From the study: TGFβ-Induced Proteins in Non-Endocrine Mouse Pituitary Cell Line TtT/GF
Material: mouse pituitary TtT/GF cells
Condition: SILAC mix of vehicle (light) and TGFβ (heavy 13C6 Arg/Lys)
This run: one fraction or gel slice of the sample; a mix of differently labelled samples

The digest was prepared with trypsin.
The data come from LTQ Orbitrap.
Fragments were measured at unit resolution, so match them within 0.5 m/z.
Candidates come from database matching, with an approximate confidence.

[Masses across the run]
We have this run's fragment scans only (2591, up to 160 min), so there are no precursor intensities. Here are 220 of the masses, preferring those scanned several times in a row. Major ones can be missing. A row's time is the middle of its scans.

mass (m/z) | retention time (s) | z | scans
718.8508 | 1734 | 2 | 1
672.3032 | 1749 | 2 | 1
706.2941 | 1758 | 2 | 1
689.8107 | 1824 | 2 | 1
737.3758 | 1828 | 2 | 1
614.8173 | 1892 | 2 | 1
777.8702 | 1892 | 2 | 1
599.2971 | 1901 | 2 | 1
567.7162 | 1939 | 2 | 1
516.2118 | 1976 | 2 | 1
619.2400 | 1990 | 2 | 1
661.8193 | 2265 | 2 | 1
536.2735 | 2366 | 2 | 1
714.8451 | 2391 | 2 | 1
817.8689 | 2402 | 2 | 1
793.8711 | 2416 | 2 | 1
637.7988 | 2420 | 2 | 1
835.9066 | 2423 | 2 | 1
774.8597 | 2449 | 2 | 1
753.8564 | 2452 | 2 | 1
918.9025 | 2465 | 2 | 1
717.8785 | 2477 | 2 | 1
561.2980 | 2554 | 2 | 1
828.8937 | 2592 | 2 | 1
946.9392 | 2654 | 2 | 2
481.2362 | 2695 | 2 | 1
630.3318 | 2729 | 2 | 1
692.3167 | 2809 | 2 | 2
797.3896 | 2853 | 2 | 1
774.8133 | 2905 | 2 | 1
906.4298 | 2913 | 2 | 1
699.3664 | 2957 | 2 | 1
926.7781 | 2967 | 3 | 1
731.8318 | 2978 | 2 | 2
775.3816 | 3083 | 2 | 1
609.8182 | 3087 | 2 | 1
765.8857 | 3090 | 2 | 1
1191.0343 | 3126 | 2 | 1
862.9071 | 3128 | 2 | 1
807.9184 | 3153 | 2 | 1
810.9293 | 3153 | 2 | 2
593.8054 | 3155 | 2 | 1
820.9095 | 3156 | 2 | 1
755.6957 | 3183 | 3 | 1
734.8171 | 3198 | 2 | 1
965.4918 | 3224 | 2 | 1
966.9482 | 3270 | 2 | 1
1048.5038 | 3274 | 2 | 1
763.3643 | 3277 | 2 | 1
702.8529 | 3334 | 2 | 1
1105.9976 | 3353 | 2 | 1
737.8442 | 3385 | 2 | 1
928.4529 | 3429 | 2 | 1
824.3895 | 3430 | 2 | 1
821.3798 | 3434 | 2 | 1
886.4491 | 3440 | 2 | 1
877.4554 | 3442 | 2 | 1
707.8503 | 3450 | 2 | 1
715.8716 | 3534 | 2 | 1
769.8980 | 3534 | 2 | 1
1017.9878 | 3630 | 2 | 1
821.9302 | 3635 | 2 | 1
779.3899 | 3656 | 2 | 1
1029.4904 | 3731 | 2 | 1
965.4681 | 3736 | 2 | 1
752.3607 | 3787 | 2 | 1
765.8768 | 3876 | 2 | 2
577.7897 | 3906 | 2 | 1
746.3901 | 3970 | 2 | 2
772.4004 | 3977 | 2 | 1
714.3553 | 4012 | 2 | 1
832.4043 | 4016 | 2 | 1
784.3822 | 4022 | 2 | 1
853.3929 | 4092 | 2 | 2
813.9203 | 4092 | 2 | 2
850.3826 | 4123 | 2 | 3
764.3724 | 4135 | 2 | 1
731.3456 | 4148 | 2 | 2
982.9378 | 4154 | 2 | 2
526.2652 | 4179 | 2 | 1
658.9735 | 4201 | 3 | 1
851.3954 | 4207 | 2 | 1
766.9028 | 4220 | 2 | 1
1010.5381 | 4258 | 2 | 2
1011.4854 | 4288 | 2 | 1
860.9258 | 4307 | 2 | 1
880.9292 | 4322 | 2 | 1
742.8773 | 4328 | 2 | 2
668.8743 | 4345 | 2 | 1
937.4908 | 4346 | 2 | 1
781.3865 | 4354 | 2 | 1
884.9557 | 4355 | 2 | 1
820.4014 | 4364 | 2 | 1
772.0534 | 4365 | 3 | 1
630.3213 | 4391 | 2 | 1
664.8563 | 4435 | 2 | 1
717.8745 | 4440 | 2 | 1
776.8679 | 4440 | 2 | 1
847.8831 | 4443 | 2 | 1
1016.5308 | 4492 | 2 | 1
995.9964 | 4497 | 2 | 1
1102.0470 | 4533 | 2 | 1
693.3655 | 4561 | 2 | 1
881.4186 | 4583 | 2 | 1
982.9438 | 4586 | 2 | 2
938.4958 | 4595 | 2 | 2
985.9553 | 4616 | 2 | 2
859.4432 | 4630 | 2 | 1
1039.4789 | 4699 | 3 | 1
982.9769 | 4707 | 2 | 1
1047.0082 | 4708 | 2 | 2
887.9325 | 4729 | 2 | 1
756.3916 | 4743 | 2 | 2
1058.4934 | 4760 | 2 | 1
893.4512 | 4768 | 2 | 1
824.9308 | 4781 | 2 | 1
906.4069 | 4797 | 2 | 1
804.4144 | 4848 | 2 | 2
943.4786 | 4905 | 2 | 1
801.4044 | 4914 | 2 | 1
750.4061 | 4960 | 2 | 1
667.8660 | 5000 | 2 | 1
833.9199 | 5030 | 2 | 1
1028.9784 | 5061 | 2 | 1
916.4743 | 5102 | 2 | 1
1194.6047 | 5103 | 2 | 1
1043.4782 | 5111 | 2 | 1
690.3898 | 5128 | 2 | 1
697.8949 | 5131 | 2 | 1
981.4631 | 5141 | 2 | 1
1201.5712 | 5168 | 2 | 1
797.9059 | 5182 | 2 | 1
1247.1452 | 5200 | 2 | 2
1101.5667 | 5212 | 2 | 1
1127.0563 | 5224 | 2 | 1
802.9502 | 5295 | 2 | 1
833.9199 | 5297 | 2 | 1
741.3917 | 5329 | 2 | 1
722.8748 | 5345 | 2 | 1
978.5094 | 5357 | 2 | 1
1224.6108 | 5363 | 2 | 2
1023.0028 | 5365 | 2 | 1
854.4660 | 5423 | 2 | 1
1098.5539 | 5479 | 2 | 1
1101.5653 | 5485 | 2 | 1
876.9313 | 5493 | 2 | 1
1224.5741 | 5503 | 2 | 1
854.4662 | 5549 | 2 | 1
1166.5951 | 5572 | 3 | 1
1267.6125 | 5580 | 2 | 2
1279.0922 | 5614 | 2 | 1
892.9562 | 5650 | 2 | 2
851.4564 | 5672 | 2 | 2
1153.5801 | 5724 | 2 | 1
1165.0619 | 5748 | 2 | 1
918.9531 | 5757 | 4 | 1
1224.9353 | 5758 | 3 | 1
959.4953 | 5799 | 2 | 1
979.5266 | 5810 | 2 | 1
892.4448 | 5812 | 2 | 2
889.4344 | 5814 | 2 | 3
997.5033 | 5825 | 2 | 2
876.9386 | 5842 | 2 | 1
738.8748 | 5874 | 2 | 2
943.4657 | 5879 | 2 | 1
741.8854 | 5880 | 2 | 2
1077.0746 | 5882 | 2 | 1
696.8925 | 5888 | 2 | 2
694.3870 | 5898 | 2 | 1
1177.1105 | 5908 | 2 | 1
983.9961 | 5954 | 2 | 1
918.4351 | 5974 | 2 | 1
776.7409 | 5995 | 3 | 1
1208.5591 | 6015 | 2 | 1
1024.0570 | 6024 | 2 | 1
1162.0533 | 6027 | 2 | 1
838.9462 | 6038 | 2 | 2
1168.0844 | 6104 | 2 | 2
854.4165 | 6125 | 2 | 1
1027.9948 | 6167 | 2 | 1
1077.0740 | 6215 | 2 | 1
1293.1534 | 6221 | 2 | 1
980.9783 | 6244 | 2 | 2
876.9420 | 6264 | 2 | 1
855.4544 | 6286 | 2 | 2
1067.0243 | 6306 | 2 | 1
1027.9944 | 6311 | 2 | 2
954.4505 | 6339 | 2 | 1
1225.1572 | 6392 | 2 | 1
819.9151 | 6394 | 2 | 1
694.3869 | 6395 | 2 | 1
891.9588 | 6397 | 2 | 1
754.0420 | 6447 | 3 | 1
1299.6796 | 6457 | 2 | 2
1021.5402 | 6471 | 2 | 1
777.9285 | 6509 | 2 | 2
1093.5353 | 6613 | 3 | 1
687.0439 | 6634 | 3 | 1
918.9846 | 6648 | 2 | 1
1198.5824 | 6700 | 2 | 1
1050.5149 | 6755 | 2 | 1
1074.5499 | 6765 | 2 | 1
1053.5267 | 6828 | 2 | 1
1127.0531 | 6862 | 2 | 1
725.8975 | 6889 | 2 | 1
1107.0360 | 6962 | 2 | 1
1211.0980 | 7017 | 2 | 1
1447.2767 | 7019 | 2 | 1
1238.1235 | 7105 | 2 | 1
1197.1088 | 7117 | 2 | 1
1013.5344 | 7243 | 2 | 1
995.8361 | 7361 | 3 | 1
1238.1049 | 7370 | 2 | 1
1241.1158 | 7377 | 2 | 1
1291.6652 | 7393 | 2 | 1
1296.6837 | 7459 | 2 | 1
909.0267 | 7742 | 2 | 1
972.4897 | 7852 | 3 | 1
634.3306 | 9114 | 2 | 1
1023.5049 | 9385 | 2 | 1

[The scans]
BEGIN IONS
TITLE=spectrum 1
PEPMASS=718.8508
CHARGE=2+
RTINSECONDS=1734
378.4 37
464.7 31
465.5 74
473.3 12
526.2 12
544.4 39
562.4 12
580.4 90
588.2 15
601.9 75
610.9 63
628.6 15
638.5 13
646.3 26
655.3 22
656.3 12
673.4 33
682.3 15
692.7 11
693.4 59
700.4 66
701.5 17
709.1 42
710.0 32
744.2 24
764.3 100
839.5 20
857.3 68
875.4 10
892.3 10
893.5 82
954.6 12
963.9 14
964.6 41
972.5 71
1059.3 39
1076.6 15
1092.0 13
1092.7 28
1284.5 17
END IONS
Fragment annotation: y3+ = 378.4, y4+ = 465.5, y5+ = 580.4, y6+ = 693.4, y7+ = 764.3, y8+ = 893.5, y9+ = 964.6, y10+ = 1092.7, y11++ = 610.9, b4+ = 473.3, b5+ = 544.4, b6+ = 673.4, b7+ = 744.2, b8+ = 857.3, b9+ = 972.5, b10+ = 1059.3, b12+ = 1284.5, y5-H2O+ = 562.4, y8-H2O+ = 875.4, b5-H2O+ = 526.2, b6-H2O+ = 655.3, b8-H2O+ = 839.5, b9-H2O+ = 954.6
Peptide: SEQQAEALDSPQK[+6.0201]
Probability: 99%
Protein: Leucine-rich repeat flightless-interacting protein 1 (Lrrfip1, Q3UZ39)

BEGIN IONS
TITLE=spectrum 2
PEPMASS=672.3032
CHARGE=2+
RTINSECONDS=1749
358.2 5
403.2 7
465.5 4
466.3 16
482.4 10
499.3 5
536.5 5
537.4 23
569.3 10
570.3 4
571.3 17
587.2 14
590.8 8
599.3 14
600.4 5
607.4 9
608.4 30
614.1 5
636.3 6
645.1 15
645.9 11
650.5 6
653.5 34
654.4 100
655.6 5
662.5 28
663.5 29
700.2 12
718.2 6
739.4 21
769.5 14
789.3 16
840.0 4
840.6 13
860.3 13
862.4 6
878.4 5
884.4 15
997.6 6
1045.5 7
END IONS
Fragment annotation: y4+ = 466.3, y5+ = 537.4, y6+ = 608.4, y7+ = 739.4, b8+ = 878.4, b3-H2O+ = 358.2, b5-H2O+ = 587.2, b6-H2O+ = 718.2, b7-H2O+ = 789.3, b8-H2O+ = 860.3, b10-H2O+ = 1045.5, precursor-H2O++ = 663.5
Peptide: EMDQTMAANAQK[+6.0201]
Probability: 99%
Protein: UMP-CMP kinase (Cmpk1, Q9DBP5)

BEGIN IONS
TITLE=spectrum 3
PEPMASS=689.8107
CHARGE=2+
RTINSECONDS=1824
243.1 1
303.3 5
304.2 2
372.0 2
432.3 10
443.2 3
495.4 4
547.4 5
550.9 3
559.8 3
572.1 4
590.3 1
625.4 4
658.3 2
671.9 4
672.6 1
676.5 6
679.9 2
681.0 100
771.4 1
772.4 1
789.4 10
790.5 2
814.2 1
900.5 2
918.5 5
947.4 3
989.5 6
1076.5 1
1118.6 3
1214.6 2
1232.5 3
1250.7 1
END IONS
Fragment annotation: y2+ = 303.3, y3+ = 432.3, y4+ = 547.4, y5+ = 676.5, y6+ = 789.4, y7+ = 918.5, y8+ = 989.5, y8++ = 495.4, y9+ = 1118.6, y9++ = 559.8, y10++ = 625.4, b5+ = 590.3, b8+ = 947.4, b9+ = 1076.5, b10+ = 1232.5, y5-H2O+ = 658.3, y6-H2O+ = 771.4, y7-H2O+ = 900.5, y9-H2O++ = 550.9, b2-H2O+ = 243.1, b4-H2O+ = 443.2, b10-H2O+ = 1214.6, precursor-H2O++ = 681.0, y6+ isotope = 790.5
Peptide: EMEAELEDERK
Probability: 99%
Protein: Myosin-9 (Myh9, Q8VDD5)

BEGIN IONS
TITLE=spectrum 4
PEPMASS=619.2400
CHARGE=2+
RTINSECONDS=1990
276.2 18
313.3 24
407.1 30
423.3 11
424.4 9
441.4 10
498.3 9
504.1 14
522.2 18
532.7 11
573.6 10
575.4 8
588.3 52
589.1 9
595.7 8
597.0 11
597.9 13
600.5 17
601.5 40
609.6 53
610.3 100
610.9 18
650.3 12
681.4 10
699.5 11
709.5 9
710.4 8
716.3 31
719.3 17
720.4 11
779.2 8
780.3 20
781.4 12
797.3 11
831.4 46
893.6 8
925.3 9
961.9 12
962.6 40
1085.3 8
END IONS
Fragment annotation: y2+ = 313.3, y3+ = 441.4, y4+ = 588.3, y5+ = 716.3, y6+ = 831.4, y7+ = 962.6, b2+ = 276.2, b3+ = 407.1, b4+ = 522.2, b5+ = 650.3, b6+ = 797.3, b7+ = 925.3, b8+ = 1085.3, y3-H2O+ = 423.3, b4-H2O+ = 504.1, b6-H2O+ = 779.2, b6-NH3+ = 780.3, precursor-H2O++ = 610.3, y4+ isotope = 589.1, b6-NH3+ isotope = 781.4
Peptide: C[+57.0215]DMDQFQC[+57.0215]K[+6.0201]
Probability: 99%
Protein: Prolow-density lipoprotein receptor-related protein 1 (Lrp1, Q91ZX7)

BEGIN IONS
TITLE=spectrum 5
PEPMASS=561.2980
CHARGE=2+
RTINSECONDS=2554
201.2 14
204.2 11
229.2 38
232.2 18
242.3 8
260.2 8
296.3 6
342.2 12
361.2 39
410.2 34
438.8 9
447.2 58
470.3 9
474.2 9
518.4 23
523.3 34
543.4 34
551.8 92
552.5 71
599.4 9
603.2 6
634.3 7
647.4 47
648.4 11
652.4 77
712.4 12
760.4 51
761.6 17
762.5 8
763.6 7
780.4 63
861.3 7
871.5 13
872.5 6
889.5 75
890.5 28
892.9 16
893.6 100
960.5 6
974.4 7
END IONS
Fragment annotation: y2+ = 296.3, y3+ = 410.2, y4+ = 523.3, y5+ = 652.4, y6+ = 780.4, y7+ = 893.6, y7++ = 447.2, b2+ = 229.2, b3+ = 342.2, b4+ = 470.3, b5+ = 599.4, b6+ = 712.4, y5-H2O+ = 634.3, a2+ = 201.2, precursor-H2O++ = 551.8
Peptide: VELQELNDR[+6.0201]
Probability: 99%
Protein: Vimentin (Vim, P20152) (or a close relative)

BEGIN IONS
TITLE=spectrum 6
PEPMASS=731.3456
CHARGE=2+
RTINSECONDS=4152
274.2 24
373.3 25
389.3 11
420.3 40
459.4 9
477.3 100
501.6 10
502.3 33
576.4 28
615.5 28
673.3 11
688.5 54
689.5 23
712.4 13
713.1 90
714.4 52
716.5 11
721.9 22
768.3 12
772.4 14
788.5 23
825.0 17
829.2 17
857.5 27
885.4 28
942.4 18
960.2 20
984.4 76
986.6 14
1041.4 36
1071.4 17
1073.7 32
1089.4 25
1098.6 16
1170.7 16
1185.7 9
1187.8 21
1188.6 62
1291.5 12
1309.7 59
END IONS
Fragment annotation: y3+ = 373.3, y4+ = 502.3, y5+ = 615.5, y7+ = 857.5, y8+ = 986.6, y9+ = 1073.7, y10+ = 1188.6, b2+ = 274.2, b3+ = 389.3, b9+ = 1089.4, b11+ = 1309.7, y10-H2O+ = 1170.7, b6-H2O+ = 716.5, b8-H2O+ = 942.4, b11-H2O+ = 1291.5
Peptide: SWDSEEILEGYK[+6.0201]
Probability: 99%
Protein: Asparagine--tRNA ligase, cytoplasmic (Nars1, Q8BP47)

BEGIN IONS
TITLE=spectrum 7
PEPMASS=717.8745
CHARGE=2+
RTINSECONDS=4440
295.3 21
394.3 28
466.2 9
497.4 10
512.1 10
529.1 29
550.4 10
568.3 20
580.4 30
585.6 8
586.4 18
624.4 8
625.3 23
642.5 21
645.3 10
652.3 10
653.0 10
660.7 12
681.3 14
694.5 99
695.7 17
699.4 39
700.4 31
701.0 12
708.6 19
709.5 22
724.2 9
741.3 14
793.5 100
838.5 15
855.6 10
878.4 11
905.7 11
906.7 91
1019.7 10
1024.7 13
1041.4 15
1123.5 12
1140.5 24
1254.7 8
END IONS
Fragment annotation: y2+ = 295.3, y3+ = 394.3, y4+ = 580.4, y5+ = 694.5, y6+ = 793.5, y7+ = 906.7, y8+ = 1019.7, b5+ = 529.1, b6+ = 642.5, b7+ = 741.3, b8+ = 855.6, b9+ = 1041.4, b10+ = 1140.5, b11+ = 1254.7, b5-NH3+ = 512.1, b6-H2O+ = 624.4, b7-NH3+ = 724.2, b8-NH3+ = 838.5, b10-NH3+ = 1123.5, b6-NH3+ or y10++ = 625.3
Peptide: ANDDIIVNWVNR[+6.0201]
Probability: 99%
Protein: Plastin-3 (Pls3, Q99K51)

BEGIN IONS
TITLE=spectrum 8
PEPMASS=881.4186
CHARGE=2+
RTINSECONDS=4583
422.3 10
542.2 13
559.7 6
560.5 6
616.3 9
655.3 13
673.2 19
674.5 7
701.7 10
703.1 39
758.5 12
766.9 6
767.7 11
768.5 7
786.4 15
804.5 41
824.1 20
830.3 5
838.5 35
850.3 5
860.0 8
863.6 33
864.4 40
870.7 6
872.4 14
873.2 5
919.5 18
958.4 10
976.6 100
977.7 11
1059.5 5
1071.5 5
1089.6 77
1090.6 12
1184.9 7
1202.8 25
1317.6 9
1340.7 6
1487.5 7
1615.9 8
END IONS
Fragment annotation: y3+ = 422.3, y5+ = 616.3, y7+ = 804.5, y8+ = 919.5, y9+ = 976.6, y10+ = 1089.6, y11+ = 1202.8, y12+ = 1317.6, y13++ = 703.1, y14++ = 767.7, y15++ = 824.1, b5+ = 560.5, b6+ = 673.2, b7+ = 786.4, b9+ = 958.4, b10+ = 1059.5, b13+ = 1340.7, b14+ = 1487.5, b15+ = 1615.9, y10-H2O+ = 1071.5, b5-H2O+ = 542.2, b6-H2O+ = 655.3, a7+ = 758.5, precursor-H2O++ = 872.4, y9+ isotope = 977.7, y10+ isotope = 1090.6
Peptide: DLESDIIGDTSGHFQK
Probability: 99%
Protein: Annexin A6 (Anxa6, P14824)

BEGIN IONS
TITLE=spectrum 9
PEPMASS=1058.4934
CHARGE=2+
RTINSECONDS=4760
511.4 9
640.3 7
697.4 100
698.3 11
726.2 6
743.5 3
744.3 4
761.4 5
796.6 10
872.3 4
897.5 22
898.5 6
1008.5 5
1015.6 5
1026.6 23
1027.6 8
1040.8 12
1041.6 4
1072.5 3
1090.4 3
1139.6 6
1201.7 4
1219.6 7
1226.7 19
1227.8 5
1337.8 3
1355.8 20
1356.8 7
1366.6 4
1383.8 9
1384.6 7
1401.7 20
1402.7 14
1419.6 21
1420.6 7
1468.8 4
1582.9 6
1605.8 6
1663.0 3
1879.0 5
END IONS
Fragment annotation: y4+ = 511.4, y5+ = 640.3, y6+ = 697.4, y7+ = 796.6, y8+ = 897.5, y9+ = 1026.6, y10+ = 1139.6, y11+ = 1226.7, y12+ = 1355.8, y13+ = 1468.8, y14+ = 1582.9, b7+ = 761.4, b11+ = 1219.6, b13+ = 1419.6, b15+ = 1605.8, b17+ = 1879.0, y9-H2O+ = 1008.5, y12-H2O+ = 1337.8, b7-H2O+ = 743.5, b7-NH3+ = 744.3, b8-H2O+ = 872.3, b10-H2O+ = 1072.5, b11-H2O+ = 1201.7, b13-H2O+ = 1401.7, y6+ isotope = 698.3, y8+ isotope = 898.5, y9+ isotope = 1027.6, y11+ isotope = 1227.8, y12+ isotope = 1356.8, b13+ isotope = 1420.6
Peptide: SSETENIESLETVGEC[+57.0215]LGR[+6.0201]
Probability: 99%
Protein: Nestin (Nes, Q6P5H2)

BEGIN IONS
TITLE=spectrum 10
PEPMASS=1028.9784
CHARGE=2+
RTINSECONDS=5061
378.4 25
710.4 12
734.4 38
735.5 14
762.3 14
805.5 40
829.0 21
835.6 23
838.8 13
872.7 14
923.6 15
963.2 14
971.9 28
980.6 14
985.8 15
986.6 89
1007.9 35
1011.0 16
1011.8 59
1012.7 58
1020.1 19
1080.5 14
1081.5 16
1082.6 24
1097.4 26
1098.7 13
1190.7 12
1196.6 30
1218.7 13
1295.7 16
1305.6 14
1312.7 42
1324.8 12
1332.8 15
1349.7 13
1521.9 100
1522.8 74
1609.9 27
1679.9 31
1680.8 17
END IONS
Fragment annotation: y3+ = 378.4, y9+ = 1097.4, y10+ = 1196.6, y11+ = 1295.7, y13+ = 1521.9, b6+ = 762.3, b11+ = 1349.7, b14+ = 1679.9, y9-NH3+ = 1080.5, a6+ = 734.4, precursor-H2O++ = 1020.1, y13+ isotope = 1522.8, b14+ isotope = 1680.8
Peptide: YEGWPEVVEMEGC[+57.0215]IPQK[+6.0201]
Probability: 55%
Protein: Protein FAM3C (Fam3c, Q91VU0), if the peptide is right

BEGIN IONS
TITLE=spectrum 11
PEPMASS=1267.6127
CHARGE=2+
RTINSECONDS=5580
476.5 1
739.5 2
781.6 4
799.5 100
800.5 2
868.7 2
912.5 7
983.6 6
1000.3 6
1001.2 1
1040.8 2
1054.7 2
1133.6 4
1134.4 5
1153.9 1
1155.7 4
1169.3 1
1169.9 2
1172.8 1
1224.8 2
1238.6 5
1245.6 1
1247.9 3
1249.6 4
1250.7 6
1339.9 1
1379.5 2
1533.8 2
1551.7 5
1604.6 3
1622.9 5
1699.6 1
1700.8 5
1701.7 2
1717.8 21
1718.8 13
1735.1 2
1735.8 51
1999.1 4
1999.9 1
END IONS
Fragment annotation: y7+ = 799.5, y8+ = 912.5, y9+ = 983.6, y10+ = 1054.7, y11+ = 1155.7, b12+ = 1379.5, b14+ = 1551.7, b15+ = 1622.9, b16+ = 1735.8, y7-H2O+ = 781.6, y12-H2O+ = 1250.7, b11-NH3+ = 1249.6, b14-H2O+ = 1533.8, b16-H2O+ = 1717.8, a11+ = 1238.6, y7+ isotope = 800.5
Peptide: VNC[+57.0215]SDNEFTQALTAAIPPESLTR
Probability: 90%
Protein: MICOS complex subunit Mic60 (Immt, Q8CAQ8)

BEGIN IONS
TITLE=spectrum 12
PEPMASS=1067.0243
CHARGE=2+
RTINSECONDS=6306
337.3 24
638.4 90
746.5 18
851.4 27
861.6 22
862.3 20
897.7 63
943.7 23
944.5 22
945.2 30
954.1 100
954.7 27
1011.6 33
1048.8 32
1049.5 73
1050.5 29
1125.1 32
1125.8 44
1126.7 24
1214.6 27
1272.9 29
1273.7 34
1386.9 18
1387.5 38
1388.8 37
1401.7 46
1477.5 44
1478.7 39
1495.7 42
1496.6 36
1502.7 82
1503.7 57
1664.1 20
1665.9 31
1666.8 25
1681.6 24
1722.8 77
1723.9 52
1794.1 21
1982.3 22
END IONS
Fragment annotation: y3+ = 337.3, y5+ = 638.4, y7+ = 851.4, y8+ = 1011.6, y9+ = 1125.8, y10+ = 1272.9, y11+ = 1387.5, y12+ = 1502.7, y13+ = 1665.9, y14+ = 1722.8, y15++ = 897.7, y16++ = 954.1, b7+ = 746.5, b8+ = 861.6, b13+ = 1495.7, b14+ = 1681.6, y9+ isotope = 1126.7, b13+ isotope = 1496.6, y12+ isotope = 1503.7, y13+ isotope = 1666.8, y14+ isotope = 1723.9
Peptide: LLLAGYDDFNC[+57.0215]NVWDALK[+6.0201]
Probability: 99%
Protein: Guanine nucleotide-binding protein G(I)/G(S)/G(T) subunit beta-1 (Gnb1, P62874)

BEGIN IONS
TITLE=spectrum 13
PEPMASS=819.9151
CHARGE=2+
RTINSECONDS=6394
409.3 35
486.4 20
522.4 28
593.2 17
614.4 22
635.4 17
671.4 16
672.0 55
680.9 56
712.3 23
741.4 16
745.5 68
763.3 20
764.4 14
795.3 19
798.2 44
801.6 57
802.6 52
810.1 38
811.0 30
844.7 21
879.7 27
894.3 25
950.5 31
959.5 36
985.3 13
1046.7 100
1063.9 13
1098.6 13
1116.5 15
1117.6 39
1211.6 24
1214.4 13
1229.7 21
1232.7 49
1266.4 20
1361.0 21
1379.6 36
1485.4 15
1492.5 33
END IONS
Fragment annotation: y4+ = 486.4, y5+ = 614.4, y6+ = 745.5, y7+ = 844.7, y8+ = 959.5, y9+ = 1046.7, y10+ = 1117.6, y11+ = 1232.7, y12++ = 680.9, b4+ = 522.4, b5+ = 593.2, b7+ = 795.3, b8+ = 894.3, b11+ = 1266.4, b12+ = 1379.6, b13+ = 1492.5
Peptide: FMQDASDVMQLLLK
Probability: 99%
Protein: Importin-5 (Ipo5, Q8BKC5)

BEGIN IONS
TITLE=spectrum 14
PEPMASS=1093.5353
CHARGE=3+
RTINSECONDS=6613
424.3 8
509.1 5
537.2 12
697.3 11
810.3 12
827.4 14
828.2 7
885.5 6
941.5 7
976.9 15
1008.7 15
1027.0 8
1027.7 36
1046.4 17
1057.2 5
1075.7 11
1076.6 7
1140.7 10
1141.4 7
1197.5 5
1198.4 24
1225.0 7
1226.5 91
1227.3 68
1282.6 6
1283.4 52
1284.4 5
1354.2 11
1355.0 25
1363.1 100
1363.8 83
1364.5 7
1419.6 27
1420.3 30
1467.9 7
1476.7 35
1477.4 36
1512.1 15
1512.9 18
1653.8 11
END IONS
Fragment annotation: y15+ = 1653.8, y17++ = 941.5, y18++ = 976.9, y19++ = 1027.7, y21++ = 1140.7, y22++ = 1198.4, y23++ = 1226.5, y24++ = 1283.4, y25++ = 1363.1, y26++ = 1419.6, y27++ = 1476.7, y28++ = 1512.1, y28+++ = 1008.7, y29+++ = 1046.4, y25-H2O++ = 1354.2, b5-NH3+ = 424.3, b6-NH3+ = 537.2, b7-NH3+ = 697.3, b8-NH3+ = 810.3, b8+ or y15++ = 827.4
Peptide: AAIANLC[+57.0215]IGDLITAIDGEDTSSMTHLEAQNK[+6.0201]
Probability: 90%
Protein: PDZ and LIM domain protein 1 (Pdlim1, O70400)

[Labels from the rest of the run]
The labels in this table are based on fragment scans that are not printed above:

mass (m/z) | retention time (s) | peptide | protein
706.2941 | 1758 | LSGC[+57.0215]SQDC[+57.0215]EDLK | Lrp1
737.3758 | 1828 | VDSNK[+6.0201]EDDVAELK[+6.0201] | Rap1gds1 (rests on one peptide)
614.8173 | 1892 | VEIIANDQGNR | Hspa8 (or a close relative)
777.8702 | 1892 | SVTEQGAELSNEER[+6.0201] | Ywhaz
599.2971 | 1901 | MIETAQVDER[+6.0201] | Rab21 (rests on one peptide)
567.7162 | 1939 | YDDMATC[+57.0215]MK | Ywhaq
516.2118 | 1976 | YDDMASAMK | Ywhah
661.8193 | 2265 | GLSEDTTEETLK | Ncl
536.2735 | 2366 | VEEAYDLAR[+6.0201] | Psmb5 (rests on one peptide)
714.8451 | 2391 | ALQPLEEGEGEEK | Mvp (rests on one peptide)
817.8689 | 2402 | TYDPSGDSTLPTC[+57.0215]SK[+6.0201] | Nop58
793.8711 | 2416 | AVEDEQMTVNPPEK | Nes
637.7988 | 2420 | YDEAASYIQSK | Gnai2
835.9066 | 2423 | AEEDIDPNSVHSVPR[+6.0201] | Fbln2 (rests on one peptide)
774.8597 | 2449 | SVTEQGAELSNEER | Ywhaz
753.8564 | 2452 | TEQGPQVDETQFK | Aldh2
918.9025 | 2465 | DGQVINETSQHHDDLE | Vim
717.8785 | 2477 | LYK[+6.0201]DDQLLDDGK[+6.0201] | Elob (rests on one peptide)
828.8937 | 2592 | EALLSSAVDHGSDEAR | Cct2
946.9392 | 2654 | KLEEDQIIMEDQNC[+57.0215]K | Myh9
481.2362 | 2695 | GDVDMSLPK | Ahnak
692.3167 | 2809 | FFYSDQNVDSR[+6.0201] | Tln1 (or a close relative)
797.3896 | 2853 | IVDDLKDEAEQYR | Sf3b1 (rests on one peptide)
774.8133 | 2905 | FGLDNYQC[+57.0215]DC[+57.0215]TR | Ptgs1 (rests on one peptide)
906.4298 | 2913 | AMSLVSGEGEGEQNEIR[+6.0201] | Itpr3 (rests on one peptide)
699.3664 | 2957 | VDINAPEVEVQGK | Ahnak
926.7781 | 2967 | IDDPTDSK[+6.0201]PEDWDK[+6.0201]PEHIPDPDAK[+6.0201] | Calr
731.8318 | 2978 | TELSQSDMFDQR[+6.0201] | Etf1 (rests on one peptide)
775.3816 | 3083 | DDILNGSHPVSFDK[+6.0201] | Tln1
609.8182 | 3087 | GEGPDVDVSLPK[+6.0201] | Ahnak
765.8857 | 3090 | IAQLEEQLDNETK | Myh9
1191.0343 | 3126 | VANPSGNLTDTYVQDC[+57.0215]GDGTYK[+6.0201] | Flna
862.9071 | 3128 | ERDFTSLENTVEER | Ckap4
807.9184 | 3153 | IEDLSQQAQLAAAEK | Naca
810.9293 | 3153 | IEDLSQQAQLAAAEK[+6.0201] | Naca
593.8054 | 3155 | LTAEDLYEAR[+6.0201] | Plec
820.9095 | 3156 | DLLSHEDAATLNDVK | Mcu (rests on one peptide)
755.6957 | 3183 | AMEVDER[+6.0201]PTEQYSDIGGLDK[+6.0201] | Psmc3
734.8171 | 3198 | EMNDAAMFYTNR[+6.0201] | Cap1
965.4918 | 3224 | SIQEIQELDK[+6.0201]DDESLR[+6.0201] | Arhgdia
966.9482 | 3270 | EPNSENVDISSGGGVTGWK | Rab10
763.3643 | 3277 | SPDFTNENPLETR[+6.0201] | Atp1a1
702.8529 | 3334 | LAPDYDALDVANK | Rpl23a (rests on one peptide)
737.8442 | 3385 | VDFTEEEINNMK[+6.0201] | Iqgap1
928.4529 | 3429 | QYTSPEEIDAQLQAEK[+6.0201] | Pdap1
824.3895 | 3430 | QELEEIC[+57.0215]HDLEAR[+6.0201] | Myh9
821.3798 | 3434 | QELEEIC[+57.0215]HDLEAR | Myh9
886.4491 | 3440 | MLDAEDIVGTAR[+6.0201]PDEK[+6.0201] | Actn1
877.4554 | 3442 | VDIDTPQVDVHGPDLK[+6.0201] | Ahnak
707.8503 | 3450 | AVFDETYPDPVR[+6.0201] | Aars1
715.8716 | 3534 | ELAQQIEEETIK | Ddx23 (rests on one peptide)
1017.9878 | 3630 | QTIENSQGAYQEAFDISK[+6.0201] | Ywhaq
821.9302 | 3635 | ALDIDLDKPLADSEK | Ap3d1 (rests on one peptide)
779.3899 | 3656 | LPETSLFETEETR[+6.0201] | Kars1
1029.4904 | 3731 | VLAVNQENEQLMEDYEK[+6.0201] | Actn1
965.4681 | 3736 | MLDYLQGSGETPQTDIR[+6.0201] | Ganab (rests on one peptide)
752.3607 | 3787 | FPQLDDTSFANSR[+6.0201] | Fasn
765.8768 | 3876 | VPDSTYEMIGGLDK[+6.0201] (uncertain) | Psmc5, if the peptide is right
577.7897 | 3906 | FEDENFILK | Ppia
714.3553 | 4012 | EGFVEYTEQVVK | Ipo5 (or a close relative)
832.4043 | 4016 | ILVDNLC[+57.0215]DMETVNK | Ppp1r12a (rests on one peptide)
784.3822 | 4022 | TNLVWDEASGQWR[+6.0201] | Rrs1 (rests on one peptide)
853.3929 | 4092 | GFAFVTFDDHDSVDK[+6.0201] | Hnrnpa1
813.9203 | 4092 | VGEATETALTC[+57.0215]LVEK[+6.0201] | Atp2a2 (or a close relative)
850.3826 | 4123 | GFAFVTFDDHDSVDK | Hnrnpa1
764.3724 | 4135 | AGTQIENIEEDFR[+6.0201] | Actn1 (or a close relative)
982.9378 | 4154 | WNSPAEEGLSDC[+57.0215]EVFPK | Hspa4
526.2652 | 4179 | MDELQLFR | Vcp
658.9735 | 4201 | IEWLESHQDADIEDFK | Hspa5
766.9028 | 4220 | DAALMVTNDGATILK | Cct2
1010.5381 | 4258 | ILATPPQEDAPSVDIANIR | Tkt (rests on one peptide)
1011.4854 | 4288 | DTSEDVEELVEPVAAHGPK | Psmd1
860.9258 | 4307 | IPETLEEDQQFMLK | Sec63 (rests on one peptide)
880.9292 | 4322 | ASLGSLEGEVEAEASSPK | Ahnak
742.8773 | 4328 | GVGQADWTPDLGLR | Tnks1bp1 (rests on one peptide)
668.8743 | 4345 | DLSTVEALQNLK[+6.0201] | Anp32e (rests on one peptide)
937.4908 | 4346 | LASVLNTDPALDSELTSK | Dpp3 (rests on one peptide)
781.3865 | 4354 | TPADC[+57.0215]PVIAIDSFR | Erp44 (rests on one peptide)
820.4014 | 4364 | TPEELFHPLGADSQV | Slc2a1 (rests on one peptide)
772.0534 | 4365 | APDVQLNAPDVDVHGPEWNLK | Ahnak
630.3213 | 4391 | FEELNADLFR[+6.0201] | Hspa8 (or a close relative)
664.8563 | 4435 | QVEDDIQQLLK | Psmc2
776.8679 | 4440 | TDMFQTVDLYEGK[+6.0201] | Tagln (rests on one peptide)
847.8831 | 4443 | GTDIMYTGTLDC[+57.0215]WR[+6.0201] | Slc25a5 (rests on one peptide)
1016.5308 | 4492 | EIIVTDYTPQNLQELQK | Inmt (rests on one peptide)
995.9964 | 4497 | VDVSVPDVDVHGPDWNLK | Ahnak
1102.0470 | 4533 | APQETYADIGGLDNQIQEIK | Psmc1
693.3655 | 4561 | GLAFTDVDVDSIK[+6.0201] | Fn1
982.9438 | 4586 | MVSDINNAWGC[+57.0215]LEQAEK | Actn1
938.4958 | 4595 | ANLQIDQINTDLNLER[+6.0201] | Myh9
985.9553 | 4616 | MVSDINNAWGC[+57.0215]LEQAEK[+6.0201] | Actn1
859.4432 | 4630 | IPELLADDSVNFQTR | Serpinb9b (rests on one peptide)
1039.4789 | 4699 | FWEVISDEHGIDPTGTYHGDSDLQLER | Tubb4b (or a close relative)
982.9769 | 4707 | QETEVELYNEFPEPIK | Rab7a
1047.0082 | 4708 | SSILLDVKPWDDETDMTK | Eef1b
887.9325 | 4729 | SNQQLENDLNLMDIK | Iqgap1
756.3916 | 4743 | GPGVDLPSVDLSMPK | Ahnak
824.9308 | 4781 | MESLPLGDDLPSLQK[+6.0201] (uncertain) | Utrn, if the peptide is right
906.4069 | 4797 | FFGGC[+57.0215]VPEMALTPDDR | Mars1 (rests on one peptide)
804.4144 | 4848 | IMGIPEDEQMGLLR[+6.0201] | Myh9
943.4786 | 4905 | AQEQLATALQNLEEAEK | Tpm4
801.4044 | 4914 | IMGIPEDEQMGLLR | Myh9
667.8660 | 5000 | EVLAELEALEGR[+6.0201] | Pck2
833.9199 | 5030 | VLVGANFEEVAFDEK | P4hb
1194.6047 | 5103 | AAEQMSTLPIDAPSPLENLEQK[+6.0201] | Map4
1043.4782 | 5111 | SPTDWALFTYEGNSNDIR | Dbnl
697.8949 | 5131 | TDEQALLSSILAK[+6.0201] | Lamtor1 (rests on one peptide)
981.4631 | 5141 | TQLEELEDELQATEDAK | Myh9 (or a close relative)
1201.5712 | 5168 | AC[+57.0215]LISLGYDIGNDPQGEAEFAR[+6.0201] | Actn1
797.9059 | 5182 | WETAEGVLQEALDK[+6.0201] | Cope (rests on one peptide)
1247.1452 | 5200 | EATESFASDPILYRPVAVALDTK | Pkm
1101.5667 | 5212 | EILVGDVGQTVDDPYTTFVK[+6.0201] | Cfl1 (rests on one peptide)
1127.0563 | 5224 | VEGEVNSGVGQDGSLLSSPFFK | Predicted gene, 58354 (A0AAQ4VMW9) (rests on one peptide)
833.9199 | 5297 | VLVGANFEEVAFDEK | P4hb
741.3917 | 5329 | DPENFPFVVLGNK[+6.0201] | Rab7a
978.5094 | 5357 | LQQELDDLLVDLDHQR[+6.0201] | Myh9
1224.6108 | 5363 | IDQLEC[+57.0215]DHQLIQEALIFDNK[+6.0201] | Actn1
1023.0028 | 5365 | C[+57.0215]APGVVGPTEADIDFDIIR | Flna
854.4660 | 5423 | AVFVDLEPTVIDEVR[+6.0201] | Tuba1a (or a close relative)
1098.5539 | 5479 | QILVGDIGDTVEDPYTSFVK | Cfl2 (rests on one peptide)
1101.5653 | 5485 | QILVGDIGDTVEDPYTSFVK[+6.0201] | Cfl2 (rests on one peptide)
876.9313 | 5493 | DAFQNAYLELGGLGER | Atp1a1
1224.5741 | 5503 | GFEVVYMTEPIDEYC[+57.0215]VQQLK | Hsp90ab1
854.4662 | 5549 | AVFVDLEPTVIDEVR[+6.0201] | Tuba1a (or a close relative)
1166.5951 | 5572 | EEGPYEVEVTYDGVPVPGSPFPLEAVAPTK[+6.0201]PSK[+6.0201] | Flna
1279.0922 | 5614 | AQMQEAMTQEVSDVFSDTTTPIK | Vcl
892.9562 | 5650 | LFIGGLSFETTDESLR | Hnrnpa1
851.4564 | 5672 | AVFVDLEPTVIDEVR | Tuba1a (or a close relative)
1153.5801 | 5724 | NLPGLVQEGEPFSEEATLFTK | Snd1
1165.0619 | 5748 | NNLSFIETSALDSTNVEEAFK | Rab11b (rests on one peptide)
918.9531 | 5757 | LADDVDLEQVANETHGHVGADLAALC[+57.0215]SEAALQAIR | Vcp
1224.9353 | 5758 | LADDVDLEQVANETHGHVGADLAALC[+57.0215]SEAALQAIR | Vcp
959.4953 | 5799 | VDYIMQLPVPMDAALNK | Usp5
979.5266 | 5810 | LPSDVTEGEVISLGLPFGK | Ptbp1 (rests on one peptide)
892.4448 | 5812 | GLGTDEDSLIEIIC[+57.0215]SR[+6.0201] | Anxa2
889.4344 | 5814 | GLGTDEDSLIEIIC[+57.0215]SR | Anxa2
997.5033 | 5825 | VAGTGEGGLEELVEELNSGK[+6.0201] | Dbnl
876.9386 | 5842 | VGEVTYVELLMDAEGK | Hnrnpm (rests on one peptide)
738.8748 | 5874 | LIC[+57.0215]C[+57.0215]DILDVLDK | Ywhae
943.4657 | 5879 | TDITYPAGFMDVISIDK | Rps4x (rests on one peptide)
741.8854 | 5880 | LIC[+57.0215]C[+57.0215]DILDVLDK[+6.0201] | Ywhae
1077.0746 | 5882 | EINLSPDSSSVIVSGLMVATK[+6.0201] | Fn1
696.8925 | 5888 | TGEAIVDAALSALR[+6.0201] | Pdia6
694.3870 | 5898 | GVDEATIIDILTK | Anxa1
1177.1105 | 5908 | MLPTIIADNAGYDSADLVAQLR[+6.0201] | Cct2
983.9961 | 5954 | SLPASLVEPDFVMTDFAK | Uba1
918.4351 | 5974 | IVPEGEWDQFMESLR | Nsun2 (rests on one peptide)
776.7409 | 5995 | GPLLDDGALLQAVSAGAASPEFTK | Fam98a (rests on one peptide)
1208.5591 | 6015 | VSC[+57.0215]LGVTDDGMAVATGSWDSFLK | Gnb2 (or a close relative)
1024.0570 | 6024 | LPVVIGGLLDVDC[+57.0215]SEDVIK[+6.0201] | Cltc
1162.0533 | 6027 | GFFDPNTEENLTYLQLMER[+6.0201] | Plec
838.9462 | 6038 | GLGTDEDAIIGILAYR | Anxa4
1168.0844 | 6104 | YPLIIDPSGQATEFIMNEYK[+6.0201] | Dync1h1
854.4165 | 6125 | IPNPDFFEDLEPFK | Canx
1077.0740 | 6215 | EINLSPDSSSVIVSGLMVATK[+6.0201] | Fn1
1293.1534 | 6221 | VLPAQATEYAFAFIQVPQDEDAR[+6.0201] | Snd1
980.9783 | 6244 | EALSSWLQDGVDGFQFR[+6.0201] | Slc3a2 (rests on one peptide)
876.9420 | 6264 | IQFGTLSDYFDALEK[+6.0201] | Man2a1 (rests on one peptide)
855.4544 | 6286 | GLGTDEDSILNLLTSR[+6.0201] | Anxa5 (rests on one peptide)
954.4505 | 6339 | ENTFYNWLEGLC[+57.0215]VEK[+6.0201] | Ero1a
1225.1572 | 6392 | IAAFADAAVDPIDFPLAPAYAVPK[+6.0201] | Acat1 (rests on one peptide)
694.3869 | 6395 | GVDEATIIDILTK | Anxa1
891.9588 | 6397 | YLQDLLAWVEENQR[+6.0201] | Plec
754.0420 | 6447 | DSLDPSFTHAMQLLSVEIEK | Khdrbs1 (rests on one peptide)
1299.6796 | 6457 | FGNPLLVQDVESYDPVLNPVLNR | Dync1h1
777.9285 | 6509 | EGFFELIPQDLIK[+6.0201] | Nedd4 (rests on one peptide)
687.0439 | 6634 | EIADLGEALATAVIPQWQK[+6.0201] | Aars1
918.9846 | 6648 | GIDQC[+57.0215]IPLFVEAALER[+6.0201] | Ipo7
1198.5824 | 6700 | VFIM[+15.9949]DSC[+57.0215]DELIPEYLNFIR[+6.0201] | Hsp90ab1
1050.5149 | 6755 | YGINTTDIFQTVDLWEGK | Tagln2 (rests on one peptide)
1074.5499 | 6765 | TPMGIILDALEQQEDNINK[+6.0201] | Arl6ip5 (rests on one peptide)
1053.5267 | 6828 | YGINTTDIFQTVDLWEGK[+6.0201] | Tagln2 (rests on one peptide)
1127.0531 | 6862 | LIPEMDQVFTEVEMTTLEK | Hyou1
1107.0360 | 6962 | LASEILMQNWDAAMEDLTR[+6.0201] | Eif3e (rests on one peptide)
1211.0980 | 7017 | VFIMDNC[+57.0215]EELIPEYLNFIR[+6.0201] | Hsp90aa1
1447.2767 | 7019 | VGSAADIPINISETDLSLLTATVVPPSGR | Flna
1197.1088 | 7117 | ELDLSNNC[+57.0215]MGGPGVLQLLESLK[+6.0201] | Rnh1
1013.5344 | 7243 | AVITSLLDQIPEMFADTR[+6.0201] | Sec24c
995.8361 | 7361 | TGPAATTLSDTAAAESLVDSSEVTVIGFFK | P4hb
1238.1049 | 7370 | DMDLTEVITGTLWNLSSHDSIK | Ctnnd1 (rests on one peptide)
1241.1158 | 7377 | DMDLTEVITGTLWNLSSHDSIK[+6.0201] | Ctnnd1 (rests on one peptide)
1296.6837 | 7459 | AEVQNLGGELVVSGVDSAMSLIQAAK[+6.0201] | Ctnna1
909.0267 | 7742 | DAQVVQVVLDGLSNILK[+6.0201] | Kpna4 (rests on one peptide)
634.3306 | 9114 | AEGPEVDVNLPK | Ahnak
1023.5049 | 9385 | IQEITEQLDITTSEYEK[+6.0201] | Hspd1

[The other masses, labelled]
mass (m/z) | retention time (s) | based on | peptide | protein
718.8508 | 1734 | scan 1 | SEQQAEALDSPQK[+6.0201] | Lrrfip1
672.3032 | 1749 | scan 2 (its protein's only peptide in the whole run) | EMDQTMAANAQK[+6.0201] | Cmpk1 (rests on one peptide)
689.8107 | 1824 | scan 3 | EMEAELEDERK | Myh9
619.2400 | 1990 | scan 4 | C[+57.0215]DMDQFQC[+57.0215]K[+6.0201] | Lrp1
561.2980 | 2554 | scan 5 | VELQELNDR[+6.0201] | Vim (or a close relative)
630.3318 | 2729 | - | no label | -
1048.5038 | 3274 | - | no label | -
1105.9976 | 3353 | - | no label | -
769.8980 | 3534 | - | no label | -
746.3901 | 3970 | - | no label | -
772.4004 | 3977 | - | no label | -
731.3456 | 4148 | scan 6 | SWDSEEILEGYK[+6.0201] | Nars1
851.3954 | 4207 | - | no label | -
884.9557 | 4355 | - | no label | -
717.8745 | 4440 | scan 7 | ANDDIIVNWVNR[+6.0201] | Pls3
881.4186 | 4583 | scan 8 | DLESDIIGDTSGHFQK | Anxa6
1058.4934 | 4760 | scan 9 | SSETENIESLETVGEC[+57.0215]LGR[+6.0201] | Nes
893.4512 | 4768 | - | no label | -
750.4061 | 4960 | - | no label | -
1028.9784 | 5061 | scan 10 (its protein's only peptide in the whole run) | YEGWPEVVEMEGC[+57.0215]IPQK[+6.0201] (uncertain) | Fam3c, if the peptide is right (rests on one peptide)
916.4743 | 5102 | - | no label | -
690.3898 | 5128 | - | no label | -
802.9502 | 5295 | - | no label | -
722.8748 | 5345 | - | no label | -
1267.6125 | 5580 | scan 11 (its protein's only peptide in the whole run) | VNC[+57.0215]SDNEFTQALTAAIPPESLTR | Immt (rests on one peptide)
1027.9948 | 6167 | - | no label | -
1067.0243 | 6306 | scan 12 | LLLAGYDDFNC[+57.0215]NVWDALK[+6.0201] | Gnb1
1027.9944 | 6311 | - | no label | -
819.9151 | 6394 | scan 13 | FMQDASDVMQLLLK | Ipo5
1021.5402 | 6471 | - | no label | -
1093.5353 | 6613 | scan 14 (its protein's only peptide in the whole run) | AAIANLC[+57.0215]IGDLITAIDGEDTSSMTHLEAQNK[+6.0201] | Pdlim1 (rests on one peptide)
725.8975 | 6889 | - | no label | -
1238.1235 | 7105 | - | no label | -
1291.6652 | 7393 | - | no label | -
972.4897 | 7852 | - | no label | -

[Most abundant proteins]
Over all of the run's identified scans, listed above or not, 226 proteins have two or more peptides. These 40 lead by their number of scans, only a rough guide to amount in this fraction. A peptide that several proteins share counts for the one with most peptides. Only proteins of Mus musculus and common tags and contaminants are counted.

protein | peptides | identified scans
Actin, cytoplasmic 2 (Actg1, P63260) (or a close relative) | 4 | 159
Pyruvate kinase PKM (Pkm, P52480) | 9 | 76
Endoplasmin (Hsp90b1, P08113) | 3 | 67
Alpha-enolase (Eno1, P17182) | 4 | 48
Myosin-9 (Myh9, Q8VDD5) | 21 | 44
AHNAK nucleoprotein (Ahnak, E9Q616) | 30 | 43
Vimentin (Vim, P20152) | 5 | 33
Plectin (Plec, Q9QXS1) | 22 | 31
Filamin-A (Flna, Q8BTM8) | 14 | 27
Alpha-actinin-1 (Actn1, Q7TPR4) | 9 | 25
Protein disulfide-isomerase (P4hb, P09103) | 5 | 22
60 kDa heat shock protein, mitochondrial (Hspd1, P63038) | 8 | 21
Heat shock cognate 71 kDa protein (Hspa8, P63017) | 4 | 21
Heat shock protein HSP 90-beta (Hsp90ab1, P11499) | 7 | 20
Elongation factor 2 (Eef2, P58252) | 8 | 15
14-3-3 protein zeta/delta (Ywhaz, P63101) | 5 | 15
Spectrin beta chain, non-erythrocytic 1 (Sptbn1, Q62261) | 11 | 14
Cytoplasmic dynein 1 heavy chain 1 (Dync1h1, Q9JHU4) | 9 | 14
Tubulin beta-5 chain (Tubb5, P99024) | 2 | 14
Nestin (Nes, Q6P5H2) | 10 | 13
Annexin A1 (Anxa1, P10107) | 5 | 13
Heterogeneous nuclear ribonucleoprotein A1 (Hnrnpa1, P49312) | 3 | 13
Tubulin alpha-1A chain (Tuba1a, P68369) (or a close relative) | 3 | 13
Vinculin (Vcl, Q64727) | 7 | 12
Fibronectin (Fn1, P11276) | 5 | 12
Annexin A2 (Anxa2, P07356) | 3 | 12
Filamin-B (Flnb, Q80X90) | 8 | 11
Ras GTPase-activating-like protein IQGAP1 (Iqgap1, Q9JKF1) | 8 | 11
Transitional endoplasmic reticulum ATPase (Vcp, Q01853) | 8 | 11
Prelamin-A/C (Lmna, P48678) | 7 | 11
Talin-1 (Tln1, P26039) | 7 | 11
Clathrin heavy chain 1 (Cltc, Q68FD5) | 7 | 11
Endoplasmic reticulum chaperone BiP (Hspa5, P20029) | 6 | 11
Calnexin (Canx, P35564) | 5 | 11
Importin-5 (Ipo5, Q8BKC5) | 4 | 10
Fibrillin-1 (Fbn1, Q61554) | 7 | 9
Vigilin (Hdlbp, Q8VDJ3) | 5 | 9
14-3-3 protein theta (Ywhaq, P68254) | 4 | 9
Tropomyosin alpha-1 chain (Tpm1, P58771) | 4 | 9
14-3-3 protein epsilon (Ywhae, P62259) | 2 | 9